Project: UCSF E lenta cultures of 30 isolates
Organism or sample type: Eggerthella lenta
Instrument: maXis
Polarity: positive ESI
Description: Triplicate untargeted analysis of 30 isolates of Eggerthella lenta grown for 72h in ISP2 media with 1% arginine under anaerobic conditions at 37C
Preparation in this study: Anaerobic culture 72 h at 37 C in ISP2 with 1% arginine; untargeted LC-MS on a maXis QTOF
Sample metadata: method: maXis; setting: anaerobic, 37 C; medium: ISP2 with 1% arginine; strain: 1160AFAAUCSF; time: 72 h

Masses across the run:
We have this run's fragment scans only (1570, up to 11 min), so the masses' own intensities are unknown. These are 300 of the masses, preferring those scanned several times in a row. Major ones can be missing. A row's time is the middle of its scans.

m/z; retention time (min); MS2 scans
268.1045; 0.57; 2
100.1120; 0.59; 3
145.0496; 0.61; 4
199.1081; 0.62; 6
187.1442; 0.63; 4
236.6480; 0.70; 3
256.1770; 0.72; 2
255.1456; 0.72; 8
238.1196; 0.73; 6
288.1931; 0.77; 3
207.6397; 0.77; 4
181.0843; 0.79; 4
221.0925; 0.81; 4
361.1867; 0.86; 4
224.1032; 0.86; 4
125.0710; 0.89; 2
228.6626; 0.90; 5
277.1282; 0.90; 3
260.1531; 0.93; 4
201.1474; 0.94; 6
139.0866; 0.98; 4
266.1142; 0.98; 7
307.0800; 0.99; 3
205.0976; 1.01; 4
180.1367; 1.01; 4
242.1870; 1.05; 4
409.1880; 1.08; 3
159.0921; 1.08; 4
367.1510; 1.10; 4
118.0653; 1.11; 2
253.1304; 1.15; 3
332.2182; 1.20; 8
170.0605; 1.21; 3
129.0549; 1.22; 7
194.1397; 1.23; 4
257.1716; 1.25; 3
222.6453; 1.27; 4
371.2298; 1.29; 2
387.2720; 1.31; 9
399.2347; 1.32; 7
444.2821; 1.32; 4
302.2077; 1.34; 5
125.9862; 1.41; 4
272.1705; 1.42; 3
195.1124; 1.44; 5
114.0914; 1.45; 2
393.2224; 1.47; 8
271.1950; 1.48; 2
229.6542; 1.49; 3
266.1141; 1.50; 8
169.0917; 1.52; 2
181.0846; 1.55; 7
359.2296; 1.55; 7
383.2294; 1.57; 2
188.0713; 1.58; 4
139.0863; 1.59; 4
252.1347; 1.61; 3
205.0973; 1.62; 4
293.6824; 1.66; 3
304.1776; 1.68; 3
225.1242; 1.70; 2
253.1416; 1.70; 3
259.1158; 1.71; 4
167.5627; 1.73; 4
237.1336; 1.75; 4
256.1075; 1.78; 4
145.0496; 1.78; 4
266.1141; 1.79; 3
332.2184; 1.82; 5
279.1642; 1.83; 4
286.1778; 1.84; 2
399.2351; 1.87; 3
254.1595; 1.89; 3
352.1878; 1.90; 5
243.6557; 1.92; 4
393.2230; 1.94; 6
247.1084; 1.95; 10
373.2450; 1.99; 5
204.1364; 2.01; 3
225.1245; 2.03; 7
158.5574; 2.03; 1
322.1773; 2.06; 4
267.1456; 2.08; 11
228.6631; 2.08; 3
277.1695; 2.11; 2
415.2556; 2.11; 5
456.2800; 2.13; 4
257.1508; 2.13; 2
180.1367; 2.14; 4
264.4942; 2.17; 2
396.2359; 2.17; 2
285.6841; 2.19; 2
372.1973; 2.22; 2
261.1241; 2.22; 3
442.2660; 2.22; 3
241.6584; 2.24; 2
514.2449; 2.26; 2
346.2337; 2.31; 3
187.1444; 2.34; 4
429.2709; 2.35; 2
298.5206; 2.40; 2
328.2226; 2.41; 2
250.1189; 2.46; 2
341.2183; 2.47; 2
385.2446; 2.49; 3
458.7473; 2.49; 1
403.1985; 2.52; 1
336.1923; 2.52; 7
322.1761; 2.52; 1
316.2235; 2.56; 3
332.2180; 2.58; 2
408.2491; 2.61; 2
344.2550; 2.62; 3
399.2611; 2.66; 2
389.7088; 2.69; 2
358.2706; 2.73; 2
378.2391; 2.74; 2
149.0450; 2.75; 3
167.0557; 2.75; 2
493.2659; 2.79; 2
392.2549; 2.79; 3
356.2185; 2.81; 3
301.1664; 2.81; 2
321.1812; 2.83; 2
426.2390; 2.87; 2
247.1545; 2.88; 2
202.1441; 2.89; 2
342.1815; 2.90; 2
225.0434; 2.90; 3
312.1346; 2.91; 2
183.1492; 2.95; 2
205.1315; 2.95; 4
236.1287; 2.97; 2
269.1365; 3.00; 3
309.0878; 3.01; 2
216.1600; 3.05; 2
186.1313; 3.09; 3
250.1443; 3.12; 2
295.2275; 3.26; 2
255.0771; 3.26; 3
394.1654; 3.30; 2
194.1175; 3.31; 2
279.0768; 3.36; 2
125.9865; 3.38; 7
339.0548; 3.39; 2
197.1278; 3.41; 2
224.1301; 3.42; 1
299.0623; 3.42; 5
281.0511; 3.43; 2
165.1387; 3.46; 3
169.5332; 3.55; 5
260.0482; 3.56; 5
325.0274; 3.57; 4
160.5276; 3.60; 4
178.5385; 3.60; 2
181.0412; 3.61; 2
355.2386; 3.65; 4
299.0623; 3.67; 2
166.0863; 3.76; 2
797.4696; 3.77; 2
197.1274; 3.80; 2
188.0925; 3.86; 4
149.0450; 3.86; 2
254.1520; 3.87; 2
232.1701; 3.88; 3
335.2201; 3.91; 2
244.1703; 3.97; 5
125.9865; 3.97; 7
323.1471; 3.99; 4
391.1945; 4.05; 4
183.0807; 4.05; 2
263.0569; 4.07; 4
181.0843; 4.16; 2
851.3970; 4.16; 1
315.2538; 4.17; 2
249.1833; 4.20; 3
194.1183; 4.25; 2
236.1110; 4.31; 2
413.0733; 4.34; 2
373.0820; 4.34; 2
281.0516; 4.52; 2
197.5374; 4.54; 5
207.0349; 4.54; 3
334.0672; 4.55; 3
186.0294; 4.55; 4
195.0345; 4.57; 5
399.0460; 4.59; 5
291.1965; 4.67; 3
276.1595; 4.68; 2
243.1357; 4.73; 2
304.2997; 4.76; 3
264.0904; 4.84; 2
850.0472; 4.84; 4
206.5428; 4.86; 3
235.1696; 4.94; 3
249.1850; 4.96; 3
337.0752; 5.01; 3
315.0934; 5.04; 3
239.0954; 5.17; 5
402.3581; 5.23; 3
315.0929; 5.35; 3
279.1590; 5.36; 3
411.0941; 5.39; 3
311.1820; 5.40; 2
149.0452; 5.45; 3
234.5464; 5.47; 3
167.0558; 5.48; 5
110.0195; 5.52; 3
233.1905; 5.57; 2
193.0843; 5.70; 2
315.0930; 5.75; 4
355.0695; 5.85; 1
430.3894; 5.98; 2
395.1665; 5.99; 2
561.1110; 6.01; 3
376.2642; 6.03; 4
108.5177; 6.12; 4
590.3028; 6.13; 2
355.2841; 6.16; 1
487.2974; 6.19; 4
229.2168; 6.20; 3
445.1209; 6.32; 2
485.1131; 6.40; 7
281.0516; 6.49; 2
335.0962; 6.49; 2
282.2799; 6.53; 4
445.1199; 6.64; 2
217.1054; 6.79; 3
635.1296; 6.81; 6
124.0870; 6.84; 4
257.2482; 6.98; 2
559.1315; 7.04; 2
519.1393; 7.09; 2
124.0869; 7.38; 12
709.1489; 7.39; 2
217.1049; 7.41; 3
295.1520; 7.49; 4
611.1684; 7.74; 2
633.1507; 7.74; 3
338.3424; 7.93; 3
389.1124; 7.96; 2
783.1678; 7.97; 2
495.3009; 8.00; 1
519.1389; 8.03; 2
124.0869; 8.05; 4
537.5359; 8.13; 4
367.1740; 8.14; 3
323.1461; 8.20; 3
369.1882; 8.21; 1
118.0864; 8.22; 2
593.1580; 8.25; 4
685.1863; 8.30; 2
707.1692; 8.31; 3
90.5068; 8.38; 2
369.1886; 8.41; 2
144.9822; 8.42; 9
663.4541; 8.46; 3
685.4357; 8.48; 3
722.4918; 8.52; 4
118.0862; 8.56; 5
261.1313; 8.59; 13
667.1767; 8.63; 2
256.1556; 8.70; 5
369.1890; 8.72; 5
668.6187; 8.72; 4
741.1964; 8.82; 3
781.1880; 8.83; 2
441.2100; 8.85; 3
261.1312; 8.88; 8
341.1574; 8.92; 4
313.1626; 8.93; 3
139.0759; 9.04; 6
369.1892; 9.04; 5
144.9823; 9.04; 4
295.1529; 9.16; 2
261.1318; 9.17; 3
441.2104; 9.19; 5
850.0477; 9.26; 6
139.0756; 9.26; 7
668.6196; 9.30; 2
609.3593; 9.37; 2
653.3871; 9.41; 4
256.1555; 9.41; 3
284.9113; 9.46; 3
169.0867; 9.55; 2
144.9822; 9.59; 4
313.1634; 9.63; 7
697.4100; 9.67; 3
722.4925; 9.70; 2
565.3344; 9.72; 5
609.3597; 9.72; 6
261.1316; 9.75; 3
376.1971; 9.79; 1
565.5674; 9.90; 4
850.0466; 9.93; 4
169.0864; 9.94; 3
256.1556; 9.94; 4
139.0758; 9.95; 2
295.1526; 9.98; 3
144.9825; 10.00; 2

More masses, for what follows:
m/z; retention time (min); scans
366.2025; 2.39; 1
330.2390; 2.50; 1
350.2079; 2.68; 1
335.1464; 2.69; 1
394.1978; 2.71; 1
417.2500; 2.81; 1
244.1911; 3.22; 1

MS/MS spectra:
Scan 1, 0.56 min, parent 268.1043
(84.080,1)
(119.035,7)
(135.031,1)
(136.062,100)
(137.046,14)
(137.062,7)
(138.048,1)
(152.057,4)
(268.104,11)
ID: Best structure, with high confidence: Adenosine, Nc1ncnc2c1ncn2C1OC(CO)C(O)C1O (C10H13N5O4, [M+H]+). Estimated probability 0.92.
Peak formulas, by exact mass:
  136.062: C5H6N5+ protonated adenine
  137.046: C5H5N4O+
  268.104: C10H14N5O4+ precursor
Ranked candidates for C10H13N5O4 [M+H]+:
  0.92 Adenosine, Nc1ncnc2c1ncn2C1OC(CO)C(O)C1O
  0.08 other

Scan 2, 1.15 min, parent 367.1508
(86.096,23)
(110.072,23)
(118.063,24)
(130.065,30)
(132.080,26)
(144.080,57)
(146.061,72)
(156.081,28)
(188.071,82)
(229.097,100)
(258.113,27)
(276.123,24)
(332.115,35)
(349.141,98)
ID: [M+H]+ of C17H22N2O7; probably 1-beta-D-Glucopyranosyl-L-tryptophan, NC(Cc1cn(C2OC(CO)C(O)C(O)C2O)c2ccccc12)C(=O)O or a near isomer. Estimated probability 0.82.
Peak formulas, by exact mass:
  86.096: C5H12N+
  130.065: C9H8N+
  132.080: C9H10N+
  146.061: C9H8NO+
  156.081: C11H10N+
  188.071: C11H10NO2+
  229.097: C13H13N2O2+
  258.113: C15H16NO3+
  276.123: C15H18NO4+ (loss of C2H5NO3)
  332.115: C17H18NO6+ (loss of H2O + NH3)
  349.141: C17H21N2O6+ (loss of H2O)

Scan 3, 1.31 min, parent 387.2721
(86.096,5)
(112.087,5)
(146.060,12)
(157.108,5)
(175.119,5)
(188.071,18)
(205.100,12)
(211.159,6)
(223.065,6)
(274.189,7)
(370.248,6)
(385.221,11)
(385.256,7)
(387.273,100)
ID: Likely formula C17H34N6O4 ([M+H]+, ion C17H35N6O4+). Estimated probability 0.91.
Peak formulas, by exact mass:
  86.096: C5H12N+
  112.087: C5H10N3+
  146.060: C9H8NO+
  157.108: C6H13N4O+
  175.119: C6H15N4O2+
  188.071: C11H10NO2+
  274.189: C11H24N5O3+
  387.273: C17H35N6O4+ precursor

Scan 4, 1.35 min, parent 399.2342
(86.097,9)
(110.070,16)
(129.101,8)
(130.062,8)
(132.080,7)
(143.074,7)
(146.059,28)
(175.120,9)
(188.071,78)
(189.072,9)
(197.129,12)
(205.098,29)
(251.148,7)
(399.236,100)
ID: Tentatively Pyroglutamylisoleucylarginine, CCC(C)C(NC(=O)C1CCC(=O)N1)C(=O)NC(CCCN=C(N)N)C(=O)O or a related isomer (C17H30N6O5, [M+H]+). Estimated probability 0.64.
Peak formulas, by exact mass:
  86.097: C5H12N+
  130.062: C4H8N3O2+
  175.120: C6H15N4O2+
  188.071: C11H10NO2+
  197.129: C10H17N2O2+
  205.098: C11H13N2O2+
  399.236: C17H31N6O5+ precursor

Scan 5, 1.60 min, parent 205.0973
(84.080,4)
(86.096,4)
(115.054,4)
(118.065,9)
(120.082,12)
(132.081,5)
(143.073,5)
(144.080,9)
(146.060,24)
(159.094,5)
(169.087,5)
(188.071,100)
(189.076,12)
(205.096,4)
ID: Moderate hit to Tryptophan, c1ccc2c(CC(N)C(=O)O)c[nH]c2c1; C11H12N2O2 as [M+H]+. The formula is firmer than the structure. Alternative with the same formula: O=C(O)CNCc1c[nH]c2ccccc12.
Peak formulas, by exact mass:
  115.054: C9H7+ (loss of C2H6N2O2)
  118.065: C8H8N+ (loss of C3H5NO2)
  132.081: C9H10N+ (loss of C2H3NO2)
  146.060: C9H8NO+ (loss of C2H5NO)
  188.071: C11H10NO2+ (loss of NH3)
  205.096: C11H13N2O2+ precursor

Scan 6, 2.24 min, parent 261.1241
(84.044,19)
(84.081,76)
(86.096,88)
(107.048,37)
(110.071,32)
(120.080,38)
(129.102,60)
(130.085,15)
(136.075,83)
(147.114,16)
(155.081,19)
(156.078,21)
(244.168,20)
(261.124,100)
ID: Tentatively cyclo(tyrosyl-prolyl), O=C1NC(Cc2ccc(O)cc2)C(=O)N2CCCC12 or a related isomer (C14H16N2O3, [M+H]+). Estimated probability 0.66.
Peak formulas, by exact mass:
  84.044: C4H6NO+
  84.081: C5H10N+
  86.096: C5H12N+
  107.048: C7H7O+
  129.102: C6H13N2O+
  136.075: C8H10NO+
  155.081: C7H11N2O2+
  261.124: C14H17N2O3+ precursor

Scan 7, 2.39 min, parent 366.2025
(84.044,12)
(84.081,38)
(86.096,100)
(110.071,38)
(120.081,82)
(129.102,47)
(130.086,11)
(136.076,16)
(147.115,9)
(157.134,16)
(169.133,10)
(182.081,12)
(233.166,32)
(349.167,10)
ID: Tentatively Leu-Phe-Ser, CC(C)CC(N)C(=O)NC(Cc1ccccc1)C(=O)NC(CO)C(=O)O or a related isomer (C18H27N3O5, [M+H]+). Estimated probability 0.51. Class: Polypeptides.
Peak formulas, by exact mass:
  84.044: C4H6NO+
  84.081: C5H10N+
  86.096: C5H12N+
  110.071: C5H8N3+
  120.081: C8H10N+
  129.102: C6H13N2O+
  130.086: C6H12NO2+
  136.076: C8H10NO+
  157.134: C8H17N2O+
  169.133: C9H17N2O+
  182.081: C9H12NO3+
  233.166: C14H21N2O+

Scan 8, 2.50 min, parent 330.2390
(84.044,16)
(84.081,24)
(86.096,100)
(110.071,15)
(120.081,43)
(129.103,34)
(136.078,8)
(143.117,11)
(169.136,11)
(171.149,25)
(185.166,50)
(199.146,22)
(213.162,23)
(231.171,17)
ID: Tentatively Ile-Val-Val, CCC(C)C(N)C(=O)NC(C(=O)NC(C(=O)O)C(C)C)C(C)C or a related isomer (C16H31N3O4, [M+H]+). Estimated probability 0.50.
Peak formulas, by exact mass:
  84.044: C4H6NO+
  84.081: C5H10N+
  86.096: C5H12N+
  110.071: C5H8N3+
  120.081: C8H10N+
  129.103: C6H13N2O+
  171.149: C9H19N2O+
  185.166: C10H21N2O+
  231.171: C11H23N2O3+ (loss of C5H9NO)

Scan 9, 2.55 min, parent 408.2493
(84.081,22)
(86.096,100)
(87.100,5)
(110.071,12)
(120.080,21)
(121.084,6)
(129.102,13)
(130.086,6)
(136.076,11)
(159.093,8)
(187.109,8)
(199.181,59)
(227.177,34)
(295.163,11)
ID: [M+H]+ of C21H33N3O5; probably Leu-Leu-Tyr, CC(C)CC(N)C(=O)NC(CC(C)C)C(=O)NC(Cc1ccc(O)cc1)C(=O)O or a near isomer. Estimated probability 0.86.
Peak formulas, by exact mass:
  84.081: C5H10N+
  86.096: C5H12N+
  110.071: C5H8N3+
  129.102: C6H13N2O+
  130.086: C6H12NO2+
  136.076: C8H10NO+
  159.093: C10H11N2+
  187.109: C8H15N2O3+
  199.181: C11H23N2O+
  227.177: C12H23N2O2+
Ranked candidates for C21H33N3O5 [M+H]+:
  0.07 Leu-Leu-Tyr, CC(C)CC(N)C(=O)NC(CC(C)C)C(=O)NC(Cc1ccc(O)cc1)C(=O)O
  0.05 Leu-Ile-Tyr, CCC(C)C(NC(=O)C(N)CC(C)C)C(=O)NC(Cc1ccc(O)cc1)C(=O)O
  0.03 Ile-Leu-Tyr, CCC(C)C(N)C(=O)NC(CC(C)C)C(=O)NC(Cc1ccc(O)cc1)C(=O)O
  0.85 other

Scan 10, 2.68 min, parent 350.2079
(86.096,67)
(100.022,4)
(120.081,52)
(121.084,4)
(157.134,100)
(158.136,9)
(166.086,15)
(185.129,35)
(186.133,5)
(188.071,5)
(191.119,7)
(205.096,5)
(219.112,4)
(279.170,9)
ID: Tentatively Ala-Leu-Phe, CC(C)CC(NC(=O)C(C)N)C(=O)NC(Cc1ccccc1)C(=O)O or a related isomer (C18H27N3O4, [M+H]+). Estimated probability 0.53.
Peak formulas, by exact mass:
  86.096: C5H12N+
  120.081: C8H10N+
  157.134: C8H17N2O+
  166.086: C9H12NO2+
  185.129: C9H17N2O2+
  188.071: C11H10NO2+
  191.119: C11H15N2O+
  219.112: C12H15N2O2+
  279.170: C15H23N2O3+ (loss of C3H5NO)
Ranked candidates for C18H27N3O4 [M+H]+:
  0.40 Ala-Leu-Phe, CC(C)CC(NC(=O)C(C)N)C(=O)NC(Cc1ccccc1)C(=O)O
  0.04 Ala-Ile-Phe, CCC(C)C(NC(=O)C(C)N)C(=O)NC(Cc1ccccc1)C(=O)O
  0.03 Ala-Phe-Leu, CC(C)CC(NC(=O)C(Cc1ccccc1)NC(=O)C(C)N)C(=O)O
  0.53 other

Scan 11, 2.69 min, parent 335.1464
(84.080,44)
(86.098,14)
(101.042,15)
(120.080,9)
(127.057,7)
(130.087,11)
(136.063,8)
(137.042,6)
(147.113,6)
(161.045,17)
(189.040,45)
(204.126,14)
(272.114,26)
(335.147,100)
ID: Tentatively Lipoyllysine, NC(CCCCNC(=O)CCCCC1CCSS1)C(=O)O (C14H26N2O3S2, [M+H]+). Estimated probability 0.57.
Peak formulas, by exact mass:
  84.080: C5H10N+
  86.098: C5H12N+
  101.042: C5H9S+
  130.087: C6H12NO2+
  136.063: C7H8N2O+•
  137.042: C8H9S+
  147.113: C6H15N2O2+
  161.045: C7H13S2+
  189.040: C8H13OS2+
  204.126: C12H16N2O+•
  272.114: C13H22NOS2+ (loss of CH5NO2)
  335.147: C14H27N2O3S2+ precursor
Ranked candidates for C14H26N2O3S2 [M+H]+:
  0.57 Lipoyllysine, NC(CCCCNC(=O)CCCCC1CCSS1)C(=O)O
  0.43 other

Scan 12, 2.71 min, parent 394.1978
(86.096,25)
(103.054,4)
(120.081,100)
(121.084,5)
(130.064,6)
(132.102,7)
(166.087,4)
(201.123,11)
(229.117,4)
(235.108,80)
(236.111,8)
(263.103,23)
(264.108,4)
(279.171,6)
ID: Tentatively Leu-Phe-Asp, CC(C)CC(N)C(=O)NC(Cc1ccccc1)C(=O)NC(CC(=O)O)C(=O)O or a related isomer (C19H27N3O6, [M+H]+). Estimated probability 0.51.
Peak formulas, by exact mass:
  86.096: C5H12N+
  103.054: C8H7+
  120.081: C8H10N+
  130.064: C9H8N+
  132.102: C6H14NO2+
  201.123: C9H17N2O3+
  235.108: C12H15N2O3+
  263.103: C13H15N2O4+
  279.171: C15H23N2O3+

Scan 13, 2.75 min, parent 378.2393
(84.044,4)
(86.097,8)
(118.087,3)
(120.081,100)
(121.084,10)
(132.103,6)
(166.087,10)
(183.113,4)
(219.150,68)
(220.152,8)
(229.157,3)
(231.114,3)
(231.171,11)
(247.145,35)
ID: Tentatively Phe-Leu-Val, CC(C)CC(NC(=O)C(N)Cc1ccccc1)C(=O)NC(C(=O)O)C(C)C or a related isomer (C20H31N3O4, [M+H]+). Estimated probability 0.52.
Peak formulas, by exact mass:
  84.044: C4H6NO+
  86.097: C5H12N+
  120.081: C8H10N+
  132.103: C6H14NO2+
  166.087: C9H12NO2+
  183.113: C9H15N2O2+
  219.150: C13H19N2O+
  231.171: C11H23N2O3+
  247.145: C14H19N2O2+

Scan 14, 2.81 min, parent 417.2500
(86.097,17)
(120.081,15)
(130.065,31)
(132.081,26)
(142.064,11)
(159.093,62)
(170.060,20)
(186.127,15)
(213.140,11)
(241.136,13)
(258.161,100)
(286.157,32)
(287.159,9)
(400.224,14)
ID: Tentatively CCC(C)C(NC(=O)C(NC(=O)C(N)Cc1c[nH]c2ccccc12)C(C)C)C(=O)O or a related isomer (C22H32N4O4, [M+H]+). Estimated probability 0.52.
Peak formulas, by exact mass:
  86.097: C5H12N+
  120.081: C8H10N+
  130.065: C9H8N+
  132.081: C9H10N+
  159.093: C10H11N2+
  170.060: C11H8NO+
  186.127: C13H16N+
  213.140: C14H17N2+
  258.161: C15H20N3O+
  286.157: C16H20N3O2+
  400.224: C22H30N3O4+ (loss of NH3)
Ranked candidates for C22H32N4O4 [M+H]+:
  0.37 CCC(C)C(NC(=O)C(NC(=O)C(N)Cc1c[nH]c2ccccc12)C(C)C)C(=O)O
  0.17 CC(C)CC(NC(=O)C(NC(=O)C(N)Cc1c[nH]c2ccccc12)C(C)C)C(=O)O
  0.46 other

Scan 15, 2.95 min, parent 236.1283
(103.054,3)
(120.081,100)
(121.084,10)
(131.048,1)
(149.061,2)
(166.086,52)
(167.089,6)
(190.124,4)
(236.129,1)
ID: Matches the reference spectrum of Phe-C4:0. Formula C13H17NO3, ion [M+H]+, structure CCCC(=O)NC(Cc1ccccc1)C(=O)O.
Peak formulas, by exact mass:
  103.054: C8H7+
  120.081: C8H10N+ phenylalanine immonium
  166.086: C9H12NO2+ (piece *NC(Cc1ccccc1)C(=O)O)
  190.124: C12H16NO+ (loss of CH2O2)
  236.129: C13H18NO3+ precursor

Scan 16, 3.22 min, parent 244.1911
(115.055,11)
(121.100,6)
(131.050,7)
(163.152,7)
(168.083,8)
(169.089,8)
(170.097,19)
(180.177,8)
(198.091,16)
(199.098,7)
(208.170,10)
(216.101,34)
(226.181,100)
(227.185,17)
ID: Tentatively N-Undecanoylglycine, CCCCCCCCCCC(=O)NCC(=O)O or a related isomer (C13H25NO3, [M+H]+). Estimated probability 0.57.
Peak formulas, by exact mass:
  115.055: C9H7+
  121.100: C9H13+
  208.170: C13H22NO+ (loss of 2 H2O)
  226.181: C13H24NO2+ (loss of H2O)
Ranked candidates for C13H25NO3 [M+H]+:
  0.40 N-Undecanoylglycine, CCCCCCCCCCC(=O)NCC(=O)O
  0.60 other

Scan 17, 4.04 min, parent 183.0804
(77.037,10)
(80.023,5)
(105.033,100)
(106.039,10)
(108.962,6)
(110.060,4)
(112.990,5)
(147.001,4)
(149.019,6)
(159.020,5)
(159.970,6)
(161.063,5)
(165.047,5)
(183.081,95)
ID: Tentatively Benzophenone, O=C(c1ccccc1)c1ccccc1 (C13H10O, [M+H]+). Estimated probability 0.56.
Peak formulas, by exact mass:
  105.033: C7H5O+ (loss of C6H6)
  183.081: C13H11O+ precursor
Ranked candidates for C13H10O [M+H]+:
  0.56 Benzophenone, O=C(c1ccccc1)c1ccccc1
  0.44 other

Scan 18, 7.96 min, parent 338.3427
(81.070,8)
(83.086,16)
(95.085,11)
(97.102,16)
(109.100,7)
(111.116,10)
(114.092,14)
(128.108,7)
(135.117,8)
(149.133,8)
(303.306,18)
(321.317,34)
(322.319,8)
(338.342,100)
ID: FA 22:1 amide, C22H43NO, [M+H]+ (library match).
Peak formulas, by exact mass:
  81.070: C6H9+
  83.086: C6H11+
  95.085: C7H11+
  97.102: C7H13+
  109.100: C8H13+
  111.116: C8H15+
  114.092: C6H12NO+
  135.117: C10H15+
  149.133: C11H17+
  303.306: C22H39+ (loss of H2O + NH3)
  321.317: C22H41O+ (loss of NH3)
  338.342: C22H44NO+ precursor

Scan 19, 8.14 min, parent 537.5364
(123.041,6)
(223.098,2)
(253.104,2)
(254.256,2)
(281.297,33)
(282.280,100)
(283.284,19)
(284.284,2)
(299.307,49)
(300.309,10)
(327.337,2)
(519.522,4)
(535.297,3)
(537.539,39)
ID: Tentatively N-[2-(hexadecanoylamino)ethyl]hexadecanamide, CCCCCCCCCCCCCCCC(=O)NCCNC(=O)CCCCCCCCCCCCCCC or a related isomer (C34H68N2O2, [M+H]+). Estimated probability 0.67. Class: Fatty Acyls.
Peak formulas, by exact mass:
  281.297: C18H37N2+
  282.280: C18H36NO+
  299.307: C18H39N2O+
  537.539: C34H69N2O2+ precursor

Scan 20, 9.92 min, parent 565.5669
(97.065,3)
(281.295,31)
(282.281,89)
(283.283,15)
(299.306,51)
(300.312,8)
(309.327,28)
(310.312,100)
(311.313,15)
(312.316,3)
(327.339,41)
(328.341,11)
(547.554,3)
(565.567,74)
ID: [M+H]+ of C36H72N2O2; probably N-[2-(hexadecanoylamino)ethyl]octadecanamide, CCCCCCCCCCCCCCCCCC(=O)NCCNC(=O)CCCCCCCCCCCCCCC or a near isomer. Estimated probability 0.73.
Peak formulas, by exact mass:
  281.295: C18H37N2+
  282.281: C18H36NO+
  299.306: C18H39N2O+
  309.327: C20H41N2+
  310.312: C20H40NO+
  327.339: C20H43N2O+
  565.567: C36H73N2O2+ precursor

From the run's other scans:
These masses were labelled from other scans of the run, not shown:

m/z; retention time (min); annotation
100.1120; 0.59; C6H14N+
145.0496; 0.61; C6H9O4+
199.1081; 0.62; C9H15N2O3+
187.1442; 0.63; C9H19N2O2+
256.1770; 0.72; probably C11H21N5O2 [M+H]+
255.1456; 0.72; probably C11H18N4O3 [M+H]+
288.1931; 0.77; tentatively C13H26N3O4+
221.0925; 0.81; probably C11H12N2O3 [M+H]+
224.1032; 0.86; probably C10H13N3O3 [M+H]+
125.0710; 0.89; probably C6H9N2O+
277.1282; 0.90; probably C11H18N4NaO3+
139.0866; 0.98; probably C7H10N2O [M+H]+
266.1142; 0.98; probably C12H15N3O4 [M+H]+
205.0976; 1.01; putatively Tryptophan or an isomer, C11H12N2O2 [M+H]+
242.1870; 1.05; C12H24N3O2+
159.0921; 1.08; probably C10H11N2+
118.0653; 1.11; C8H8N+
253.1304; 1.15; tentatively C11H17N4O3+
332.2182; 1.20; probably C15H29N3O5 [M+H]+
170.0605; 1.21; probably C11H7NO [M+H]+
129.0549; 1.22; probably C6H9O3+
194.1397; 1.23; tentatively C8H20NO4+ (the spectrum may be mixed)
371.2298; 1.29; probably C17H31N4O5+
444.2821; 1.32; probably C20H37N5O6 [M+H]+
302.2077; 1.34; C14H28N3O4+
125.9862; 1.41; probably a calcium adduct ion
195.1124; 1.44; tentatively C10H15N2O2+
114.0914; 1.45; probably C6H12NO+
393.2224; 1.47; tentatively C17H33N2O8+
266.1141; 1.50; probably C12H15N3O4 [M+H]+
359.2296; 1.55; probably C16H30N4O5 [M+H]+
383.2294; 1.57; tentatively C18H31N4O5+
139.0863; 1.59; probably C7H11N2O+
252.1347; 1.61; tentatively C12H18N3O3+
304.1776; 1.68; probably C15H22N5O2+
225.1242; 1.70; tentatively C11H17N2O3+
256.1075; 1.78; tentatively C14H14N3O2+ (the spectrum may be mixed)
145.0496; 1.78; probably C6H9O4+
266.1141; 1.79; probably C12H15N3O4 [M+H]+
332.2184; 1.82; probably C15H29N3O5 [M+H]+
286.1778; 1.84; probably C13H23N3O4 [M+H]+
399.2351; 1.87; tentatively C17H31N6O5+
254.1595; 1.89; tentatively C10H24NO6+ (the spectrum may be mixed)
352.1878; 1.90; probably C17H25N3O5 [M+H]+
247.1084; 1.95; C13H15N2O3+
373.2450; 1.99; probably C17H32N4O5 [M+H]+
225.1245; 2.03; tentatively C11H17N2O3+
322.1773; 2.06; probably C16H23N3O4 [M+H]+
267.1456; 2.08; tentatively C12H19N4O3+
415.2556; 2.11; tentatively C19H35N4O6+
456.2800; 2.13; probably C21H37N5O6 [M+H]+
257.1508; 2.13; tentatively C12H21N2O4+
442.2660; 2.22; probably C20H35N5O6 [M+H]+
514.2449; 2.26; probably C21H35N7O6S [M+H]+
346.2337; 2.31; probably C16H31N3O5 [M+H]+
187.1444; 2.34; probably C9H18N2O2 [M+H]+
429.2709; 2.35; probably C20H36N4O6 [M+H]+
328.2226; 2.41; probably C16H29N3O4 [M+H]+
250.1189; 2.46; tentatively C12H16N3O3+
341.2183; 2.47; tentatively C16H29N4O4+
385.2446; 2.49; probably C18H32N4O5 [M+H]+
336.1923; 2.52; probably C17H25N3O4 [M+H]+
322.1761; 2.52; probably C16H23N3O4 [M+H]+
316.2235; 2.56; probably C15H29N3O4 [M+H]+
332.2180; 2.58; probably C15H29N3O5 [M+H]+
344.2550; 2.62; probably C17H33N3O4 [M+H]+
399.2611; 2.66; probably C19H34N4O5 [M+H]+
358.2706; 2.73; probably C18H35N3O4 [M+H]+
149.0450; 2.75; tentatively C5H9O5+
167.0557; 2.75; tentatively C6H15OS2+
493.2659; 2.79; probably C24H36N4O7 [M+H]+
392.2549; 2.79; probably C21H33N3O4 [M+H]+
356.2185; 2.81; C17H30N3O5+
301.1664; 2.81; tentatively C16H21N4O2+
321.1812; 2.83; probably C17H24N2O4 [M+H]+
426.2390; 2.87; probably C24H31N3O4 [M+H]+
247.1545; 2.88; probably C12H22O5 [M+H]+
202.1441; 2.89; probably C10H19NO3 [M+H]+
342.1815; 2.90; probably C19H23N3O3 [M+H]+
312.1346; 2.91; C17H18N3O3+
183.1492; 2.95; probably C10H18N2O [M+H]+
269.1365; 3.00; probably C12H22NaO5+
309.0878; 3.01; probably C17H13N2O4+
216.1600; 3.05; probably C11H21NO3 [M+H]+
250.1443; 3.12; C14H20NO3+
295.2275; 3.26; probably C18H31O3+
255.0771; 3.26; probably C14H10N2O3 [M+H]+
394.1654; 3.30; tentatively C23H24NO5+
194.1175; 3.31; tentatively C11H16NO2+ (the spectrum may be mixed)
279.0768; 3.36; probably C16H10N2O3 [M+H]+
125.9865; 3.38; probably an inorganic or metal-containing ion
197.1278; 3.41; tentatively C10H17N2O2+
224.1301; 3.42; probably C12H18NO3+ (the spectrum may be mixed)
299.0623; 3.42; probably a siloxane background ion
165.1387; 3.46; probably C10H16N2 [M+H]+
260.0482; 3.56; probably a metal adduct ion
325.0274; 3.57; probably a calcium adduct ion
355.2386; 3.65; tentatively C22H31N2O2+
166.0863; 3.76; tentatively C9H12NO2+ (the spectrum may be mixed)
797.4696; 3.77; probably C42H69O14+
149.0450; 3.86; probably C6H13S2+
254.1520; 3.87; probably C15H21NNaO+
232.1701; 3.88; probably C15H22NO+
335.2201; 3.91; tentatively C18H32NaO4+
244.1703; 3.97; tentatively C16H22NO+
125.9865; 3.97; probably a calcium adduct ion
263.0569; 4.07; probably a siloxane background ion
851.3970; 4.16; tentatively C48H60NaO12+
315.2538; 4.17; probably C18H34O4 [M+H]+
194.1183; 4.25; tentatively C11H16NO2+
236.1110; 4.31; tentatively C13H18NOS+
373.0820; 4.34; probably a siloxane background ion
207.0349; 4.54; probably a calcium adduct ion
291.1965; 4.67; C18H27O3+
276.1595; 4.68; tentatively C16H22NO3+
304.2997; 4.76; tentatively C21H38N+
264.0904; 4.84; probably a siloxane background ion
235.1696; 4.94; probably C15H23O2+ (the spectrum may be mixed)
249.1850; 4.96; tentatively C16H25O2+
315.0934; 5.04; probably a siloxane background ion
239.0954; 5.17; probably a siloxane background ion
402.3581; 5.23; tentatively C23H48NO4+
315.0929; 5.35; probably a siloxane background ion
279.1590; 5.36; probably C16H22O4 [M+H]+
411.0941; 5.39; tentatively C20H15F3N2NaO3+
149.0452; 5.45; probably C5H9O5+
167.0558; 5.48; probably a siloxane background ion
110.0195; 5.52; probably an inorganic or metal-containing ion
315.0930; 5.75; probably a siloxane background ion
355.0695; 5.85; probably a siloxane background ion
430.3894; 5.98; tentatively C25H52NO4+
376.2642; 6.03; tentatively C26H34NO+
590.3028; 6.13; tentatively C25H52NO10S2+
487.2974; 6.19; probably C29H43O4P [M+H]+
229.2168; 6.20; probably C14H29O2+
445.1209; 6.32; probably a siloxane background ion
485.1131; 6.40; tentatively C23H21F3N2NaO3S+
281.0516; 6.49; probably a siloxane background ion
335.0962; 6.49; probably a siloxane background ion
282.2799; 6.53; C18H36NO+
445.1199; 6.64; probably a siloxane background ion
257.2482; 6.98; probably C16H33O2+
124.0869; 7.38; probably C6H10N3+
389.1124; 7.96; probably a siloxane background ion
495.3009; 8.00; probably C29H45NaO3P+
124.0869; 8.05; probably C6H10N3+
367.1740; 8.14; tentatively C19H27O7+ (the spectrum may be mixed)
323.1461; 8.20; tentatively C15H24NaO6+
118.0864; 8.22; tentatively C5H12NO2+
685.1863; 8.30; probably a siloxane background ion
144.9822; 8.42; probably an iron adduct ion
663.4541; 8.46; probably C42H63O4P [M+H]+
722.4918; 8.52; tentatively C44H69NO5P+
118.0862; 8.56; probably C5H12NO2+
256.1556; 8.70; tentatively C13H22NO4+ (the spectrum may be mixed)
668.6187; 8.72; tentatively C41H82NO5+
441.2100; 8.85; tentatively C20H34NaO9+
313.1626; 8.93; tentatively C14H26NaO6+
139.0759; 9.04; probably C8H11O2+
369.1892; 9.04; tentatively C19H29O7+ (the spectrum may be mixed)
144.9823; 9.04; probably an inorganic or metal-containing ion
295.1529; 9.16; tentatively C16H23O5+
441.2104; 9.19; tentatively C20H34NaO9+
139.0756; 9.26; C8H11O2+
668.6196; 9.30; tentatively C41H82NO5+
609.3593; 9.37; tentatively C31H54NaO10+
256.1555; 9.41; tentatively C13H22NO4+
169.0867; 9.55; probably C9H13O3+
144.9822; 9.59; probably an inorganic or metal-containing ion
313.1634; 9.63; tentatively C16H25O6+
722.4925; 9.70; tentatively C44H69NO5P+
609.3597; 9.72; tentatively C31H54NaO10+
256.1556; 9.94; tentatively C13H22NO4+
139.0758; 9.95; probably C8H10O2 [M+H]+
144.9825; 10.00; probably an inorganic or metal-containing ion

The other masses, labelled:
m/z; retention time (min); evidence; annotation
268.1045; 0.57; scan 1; Adenosine, C10H13N5O4 [M+H]+
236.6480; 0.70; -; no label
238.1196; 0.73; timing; probably [M+H-NH3]+ of the molecule that gives 255.1456 (C11H18N4O3)
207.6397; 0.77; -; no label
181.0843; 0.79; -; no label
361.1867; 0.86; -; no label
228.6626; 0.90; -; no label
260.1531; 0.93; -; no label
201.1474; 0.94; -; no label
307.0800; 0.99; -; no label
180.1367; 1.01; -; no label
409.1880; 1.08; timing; probably [2M+H]+ of the molecule that gives 205.0976 (putatively Tryptophan or an isomer)
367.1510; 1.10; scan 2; likely 1-beta-D-Glucopyranosyl-L-tryptophan or an isomer, C17H22N2O7 [M+H]+
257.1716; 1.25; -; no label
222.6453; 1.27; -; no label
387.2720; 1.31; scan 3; probably C17H34N6O4 [M+H]+
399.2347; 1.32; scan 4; tentatively Pyroglutamylisoleucylarginine or an isomer, C17H30N6O5 [M+H]+
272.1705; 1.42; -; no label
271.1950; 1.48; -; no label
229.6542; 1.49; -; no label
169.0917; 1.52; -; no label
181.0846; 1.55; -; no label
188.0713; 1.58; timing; probably [M+H-NH3]+ of the molecule that gives 205.0973 (tentatively Tryptophan or an isomer)
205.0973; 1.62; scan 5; tentatively Tryptophan or an isomer, C11H12N2O2 [M+H]+
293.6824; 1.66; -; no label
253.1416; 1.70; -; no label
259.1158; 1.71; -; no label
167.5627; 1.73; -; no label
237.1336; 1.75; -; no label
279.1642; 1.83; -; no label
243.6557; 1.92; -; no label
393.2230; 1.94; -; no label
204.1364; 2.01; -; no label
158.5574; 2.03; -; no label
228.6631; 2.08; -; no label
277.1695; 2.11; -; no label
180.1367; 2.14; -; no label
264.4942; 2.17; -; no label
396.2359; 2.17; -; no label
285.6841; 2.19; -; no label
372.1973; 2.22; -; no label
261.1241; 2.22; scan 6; tentatively cyclo(tyrosyl-prolyl) or an isomer, C14H16N2O3 [M+H]+
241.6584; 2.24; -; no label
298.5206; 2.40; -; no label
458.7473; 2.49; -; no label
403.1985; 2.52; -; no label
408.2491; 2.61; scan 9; likely Leu-Leu-Tyr or an isomer, C21H33N3O5 [M+H]+
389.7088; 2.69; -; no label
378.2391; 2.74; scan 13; tentatively Phe-Leu-Val or an isomer, C20H31N3O4 [M+H]+
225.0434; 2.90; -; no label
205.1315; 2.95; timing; probably [M+Na]+ of the molecule that gives 183.1492 (C10H18N2O)
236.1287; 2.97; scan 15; putatively Phe-C4:0, C13H17NO3 [M+H]+
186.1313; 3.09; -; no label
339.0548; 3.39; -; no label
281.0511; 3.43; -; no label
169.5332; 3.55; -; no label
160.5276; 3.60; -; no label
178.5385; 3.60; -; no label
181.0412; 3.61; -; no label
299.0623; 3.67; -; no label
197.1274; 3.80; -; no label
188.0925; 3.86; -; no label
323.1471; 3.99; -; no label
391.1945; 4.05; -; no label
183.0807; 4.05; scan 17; tentatively Benzophenone, C13H10O [M+H]+, usually a lab contaminant
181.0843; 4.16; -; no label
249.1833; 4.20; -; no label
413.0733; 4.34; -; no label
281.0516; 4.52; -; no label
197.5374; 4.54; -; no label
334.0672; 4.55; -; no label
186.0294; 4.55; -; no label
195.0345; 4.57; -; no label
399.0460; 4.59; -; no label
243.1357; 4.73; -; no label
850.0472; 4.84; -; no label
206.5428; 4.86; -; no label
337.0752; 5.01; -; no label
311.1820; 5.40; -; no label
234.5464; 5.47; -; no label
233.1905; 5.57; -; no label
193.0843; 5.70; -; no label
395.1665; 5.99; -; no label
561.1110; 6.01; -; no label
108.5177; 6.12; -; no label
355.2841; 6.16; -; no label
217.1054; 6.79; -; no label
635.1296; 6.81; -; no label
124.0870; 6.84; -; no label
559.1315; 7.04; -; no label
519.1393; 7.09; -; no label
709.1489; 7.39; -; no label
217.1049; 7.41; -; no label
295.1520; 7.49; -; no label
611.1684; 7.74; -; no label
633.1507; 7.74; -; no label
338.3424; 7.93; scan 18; putatively FA 22:1 amide, C22H43NO [M+H]+, usually a lab contaminant
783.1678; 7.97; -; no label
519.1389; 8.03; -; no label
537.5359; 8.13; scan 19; tentatively N-[2-(hexadecanoylamino)ethyl]hexadecanamide or an isomer, C34H68N2O2 [M+H]+, usually a lab contaminant
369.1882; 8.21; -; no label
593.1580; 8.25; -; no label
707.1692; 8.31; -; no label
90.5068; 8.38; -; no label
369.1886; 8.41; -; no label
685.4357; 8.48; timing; probably [M+Na]+ of the molecule that gives 663.4541 (C42H63O4P)
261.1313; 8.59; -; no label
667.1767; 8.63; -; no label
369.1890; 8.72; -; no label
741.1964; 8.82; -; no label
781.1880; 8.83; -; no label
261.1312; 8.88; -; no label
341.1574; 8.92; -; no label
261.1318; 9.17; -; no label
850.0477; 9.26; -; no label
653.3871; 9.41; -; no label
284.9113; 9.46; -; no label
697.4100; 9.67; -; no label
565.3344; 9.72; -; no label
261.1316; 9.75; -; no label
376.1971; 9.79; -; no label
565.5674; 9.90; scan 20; likely N-[2-(hexadecanoylamino)ethyl]octadecanamide or an isomer, C36H72N2O2 [M+H]+, usually a lab contaminant
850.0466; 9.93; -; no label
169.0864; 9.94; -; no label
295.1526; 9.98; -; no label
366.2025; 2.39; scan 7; tentatively Leu-Phe-Ser or an isomer, C18H27N3O5 [M+H]+
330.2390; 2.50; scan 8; tentatively Ile-Val-Val or an isomer, C16H31N3O4 [M+H]+
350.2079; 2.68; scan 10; tentatively Ala-Leu-Phe or an isomer, C18H27N3O4 [M+H]+
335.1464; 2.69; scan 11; tentatively Lipoyllysine, C14H26N2O3S2 [M+H]+
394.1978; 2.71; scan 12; tentatively Leu-Phe-Asp or an isomer, C19H27N3O6 [M+H]+
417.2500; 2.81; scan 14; tentatively CCC(C)C(NC(=O)C(NC(=O)C(N)Cc1c[nH]c2ccccc12)C(C)C)C(=O)O or an isomer, C22H32N4O4 [M+H]+
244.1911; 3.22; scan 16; tentatively N-Undecanoylglycine or an isomer, C13H25NO3 [M+H]+

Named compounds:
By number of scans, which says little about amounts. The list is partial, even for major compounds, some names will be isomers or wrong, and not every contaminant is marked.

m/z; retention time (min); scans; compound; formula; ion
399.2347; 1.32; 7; tentatively Pyroglutamylisoleucylarginine or an isomer; C17H30N6O5; [M+H]+
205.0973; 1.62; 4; tentatively Tryptophan or an isomer; C11H12N2O2; [M+H]+
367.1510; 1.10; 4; likely 1-beta-D-Glucopyranosyl-L-tryptophan or an isomer; C17H22N2O7; [M+H]+
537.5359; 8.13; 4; tentatively N-[2-(hexadecanoylamino)ethyl]hexadecanamide or an isomer, usually a lab contaminant; C34H68N2O2; [M+H]+
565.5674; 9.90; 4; likely N-[2-(hexadecanoylamino)ethyl]octadecanamide or an isomer, usually a lab contaminant; C36H72N2O2; [M+H]+
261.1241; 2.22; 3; tentatively cyclo(tyrosyl-prolyl) or an isomer; C14H16N2O3; [M+H]+
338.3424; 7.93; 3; putatively FA 22:1 amide, usually a lab contaminant; C22H43NO; [M+H]+
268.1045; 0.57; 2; Adenosine; C10H13N5O4; [M+H]+
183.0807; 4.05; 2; tentatively Benzophenone, usually a lab contaminant; C13H10O; [M+H]+
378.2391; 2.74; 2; tentatively Phe-Leu-Val or an isomer; C20H31N3O4; [M+H]+
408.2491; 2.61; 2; likely Leu-Leu-Tyr or an isomer; C21H33N3O5; [M+H]+
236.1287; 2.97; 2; putatively Phe-C4:0; C13H17NO3; [M+H]+
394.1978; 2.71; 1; tentatively Leu-Phe-Asp or an isomer; C19H27N3O6; [M+H]+
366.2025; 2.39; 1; tentatively Leu-Phe-Ser or an isomer; C18H27N3O5; [M+H]+
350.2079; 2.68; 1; tentatively Ala-Leu-Phe or an isomer; C18H27N3O4; [M+H]+
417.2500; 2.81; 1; tentatively CCC(C)C(NC(=O)C(NC(=O)C(N)Cc1c[nH]c2ccccc12)C(C)C)C(=O)O or an isomer; C22H32N4O4; [M+H]+
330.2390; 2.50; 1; tentatively Ile-Val-Val or an isomer; C16H31N3O4; [M+H]+
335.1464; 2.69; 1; tentatively Lipoyllysine; C14H26N2O3S2; [M+H]+
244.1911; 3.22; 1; tentatively N-Undecanoylglycine or an isomer; C13H25NO3; [M+H]+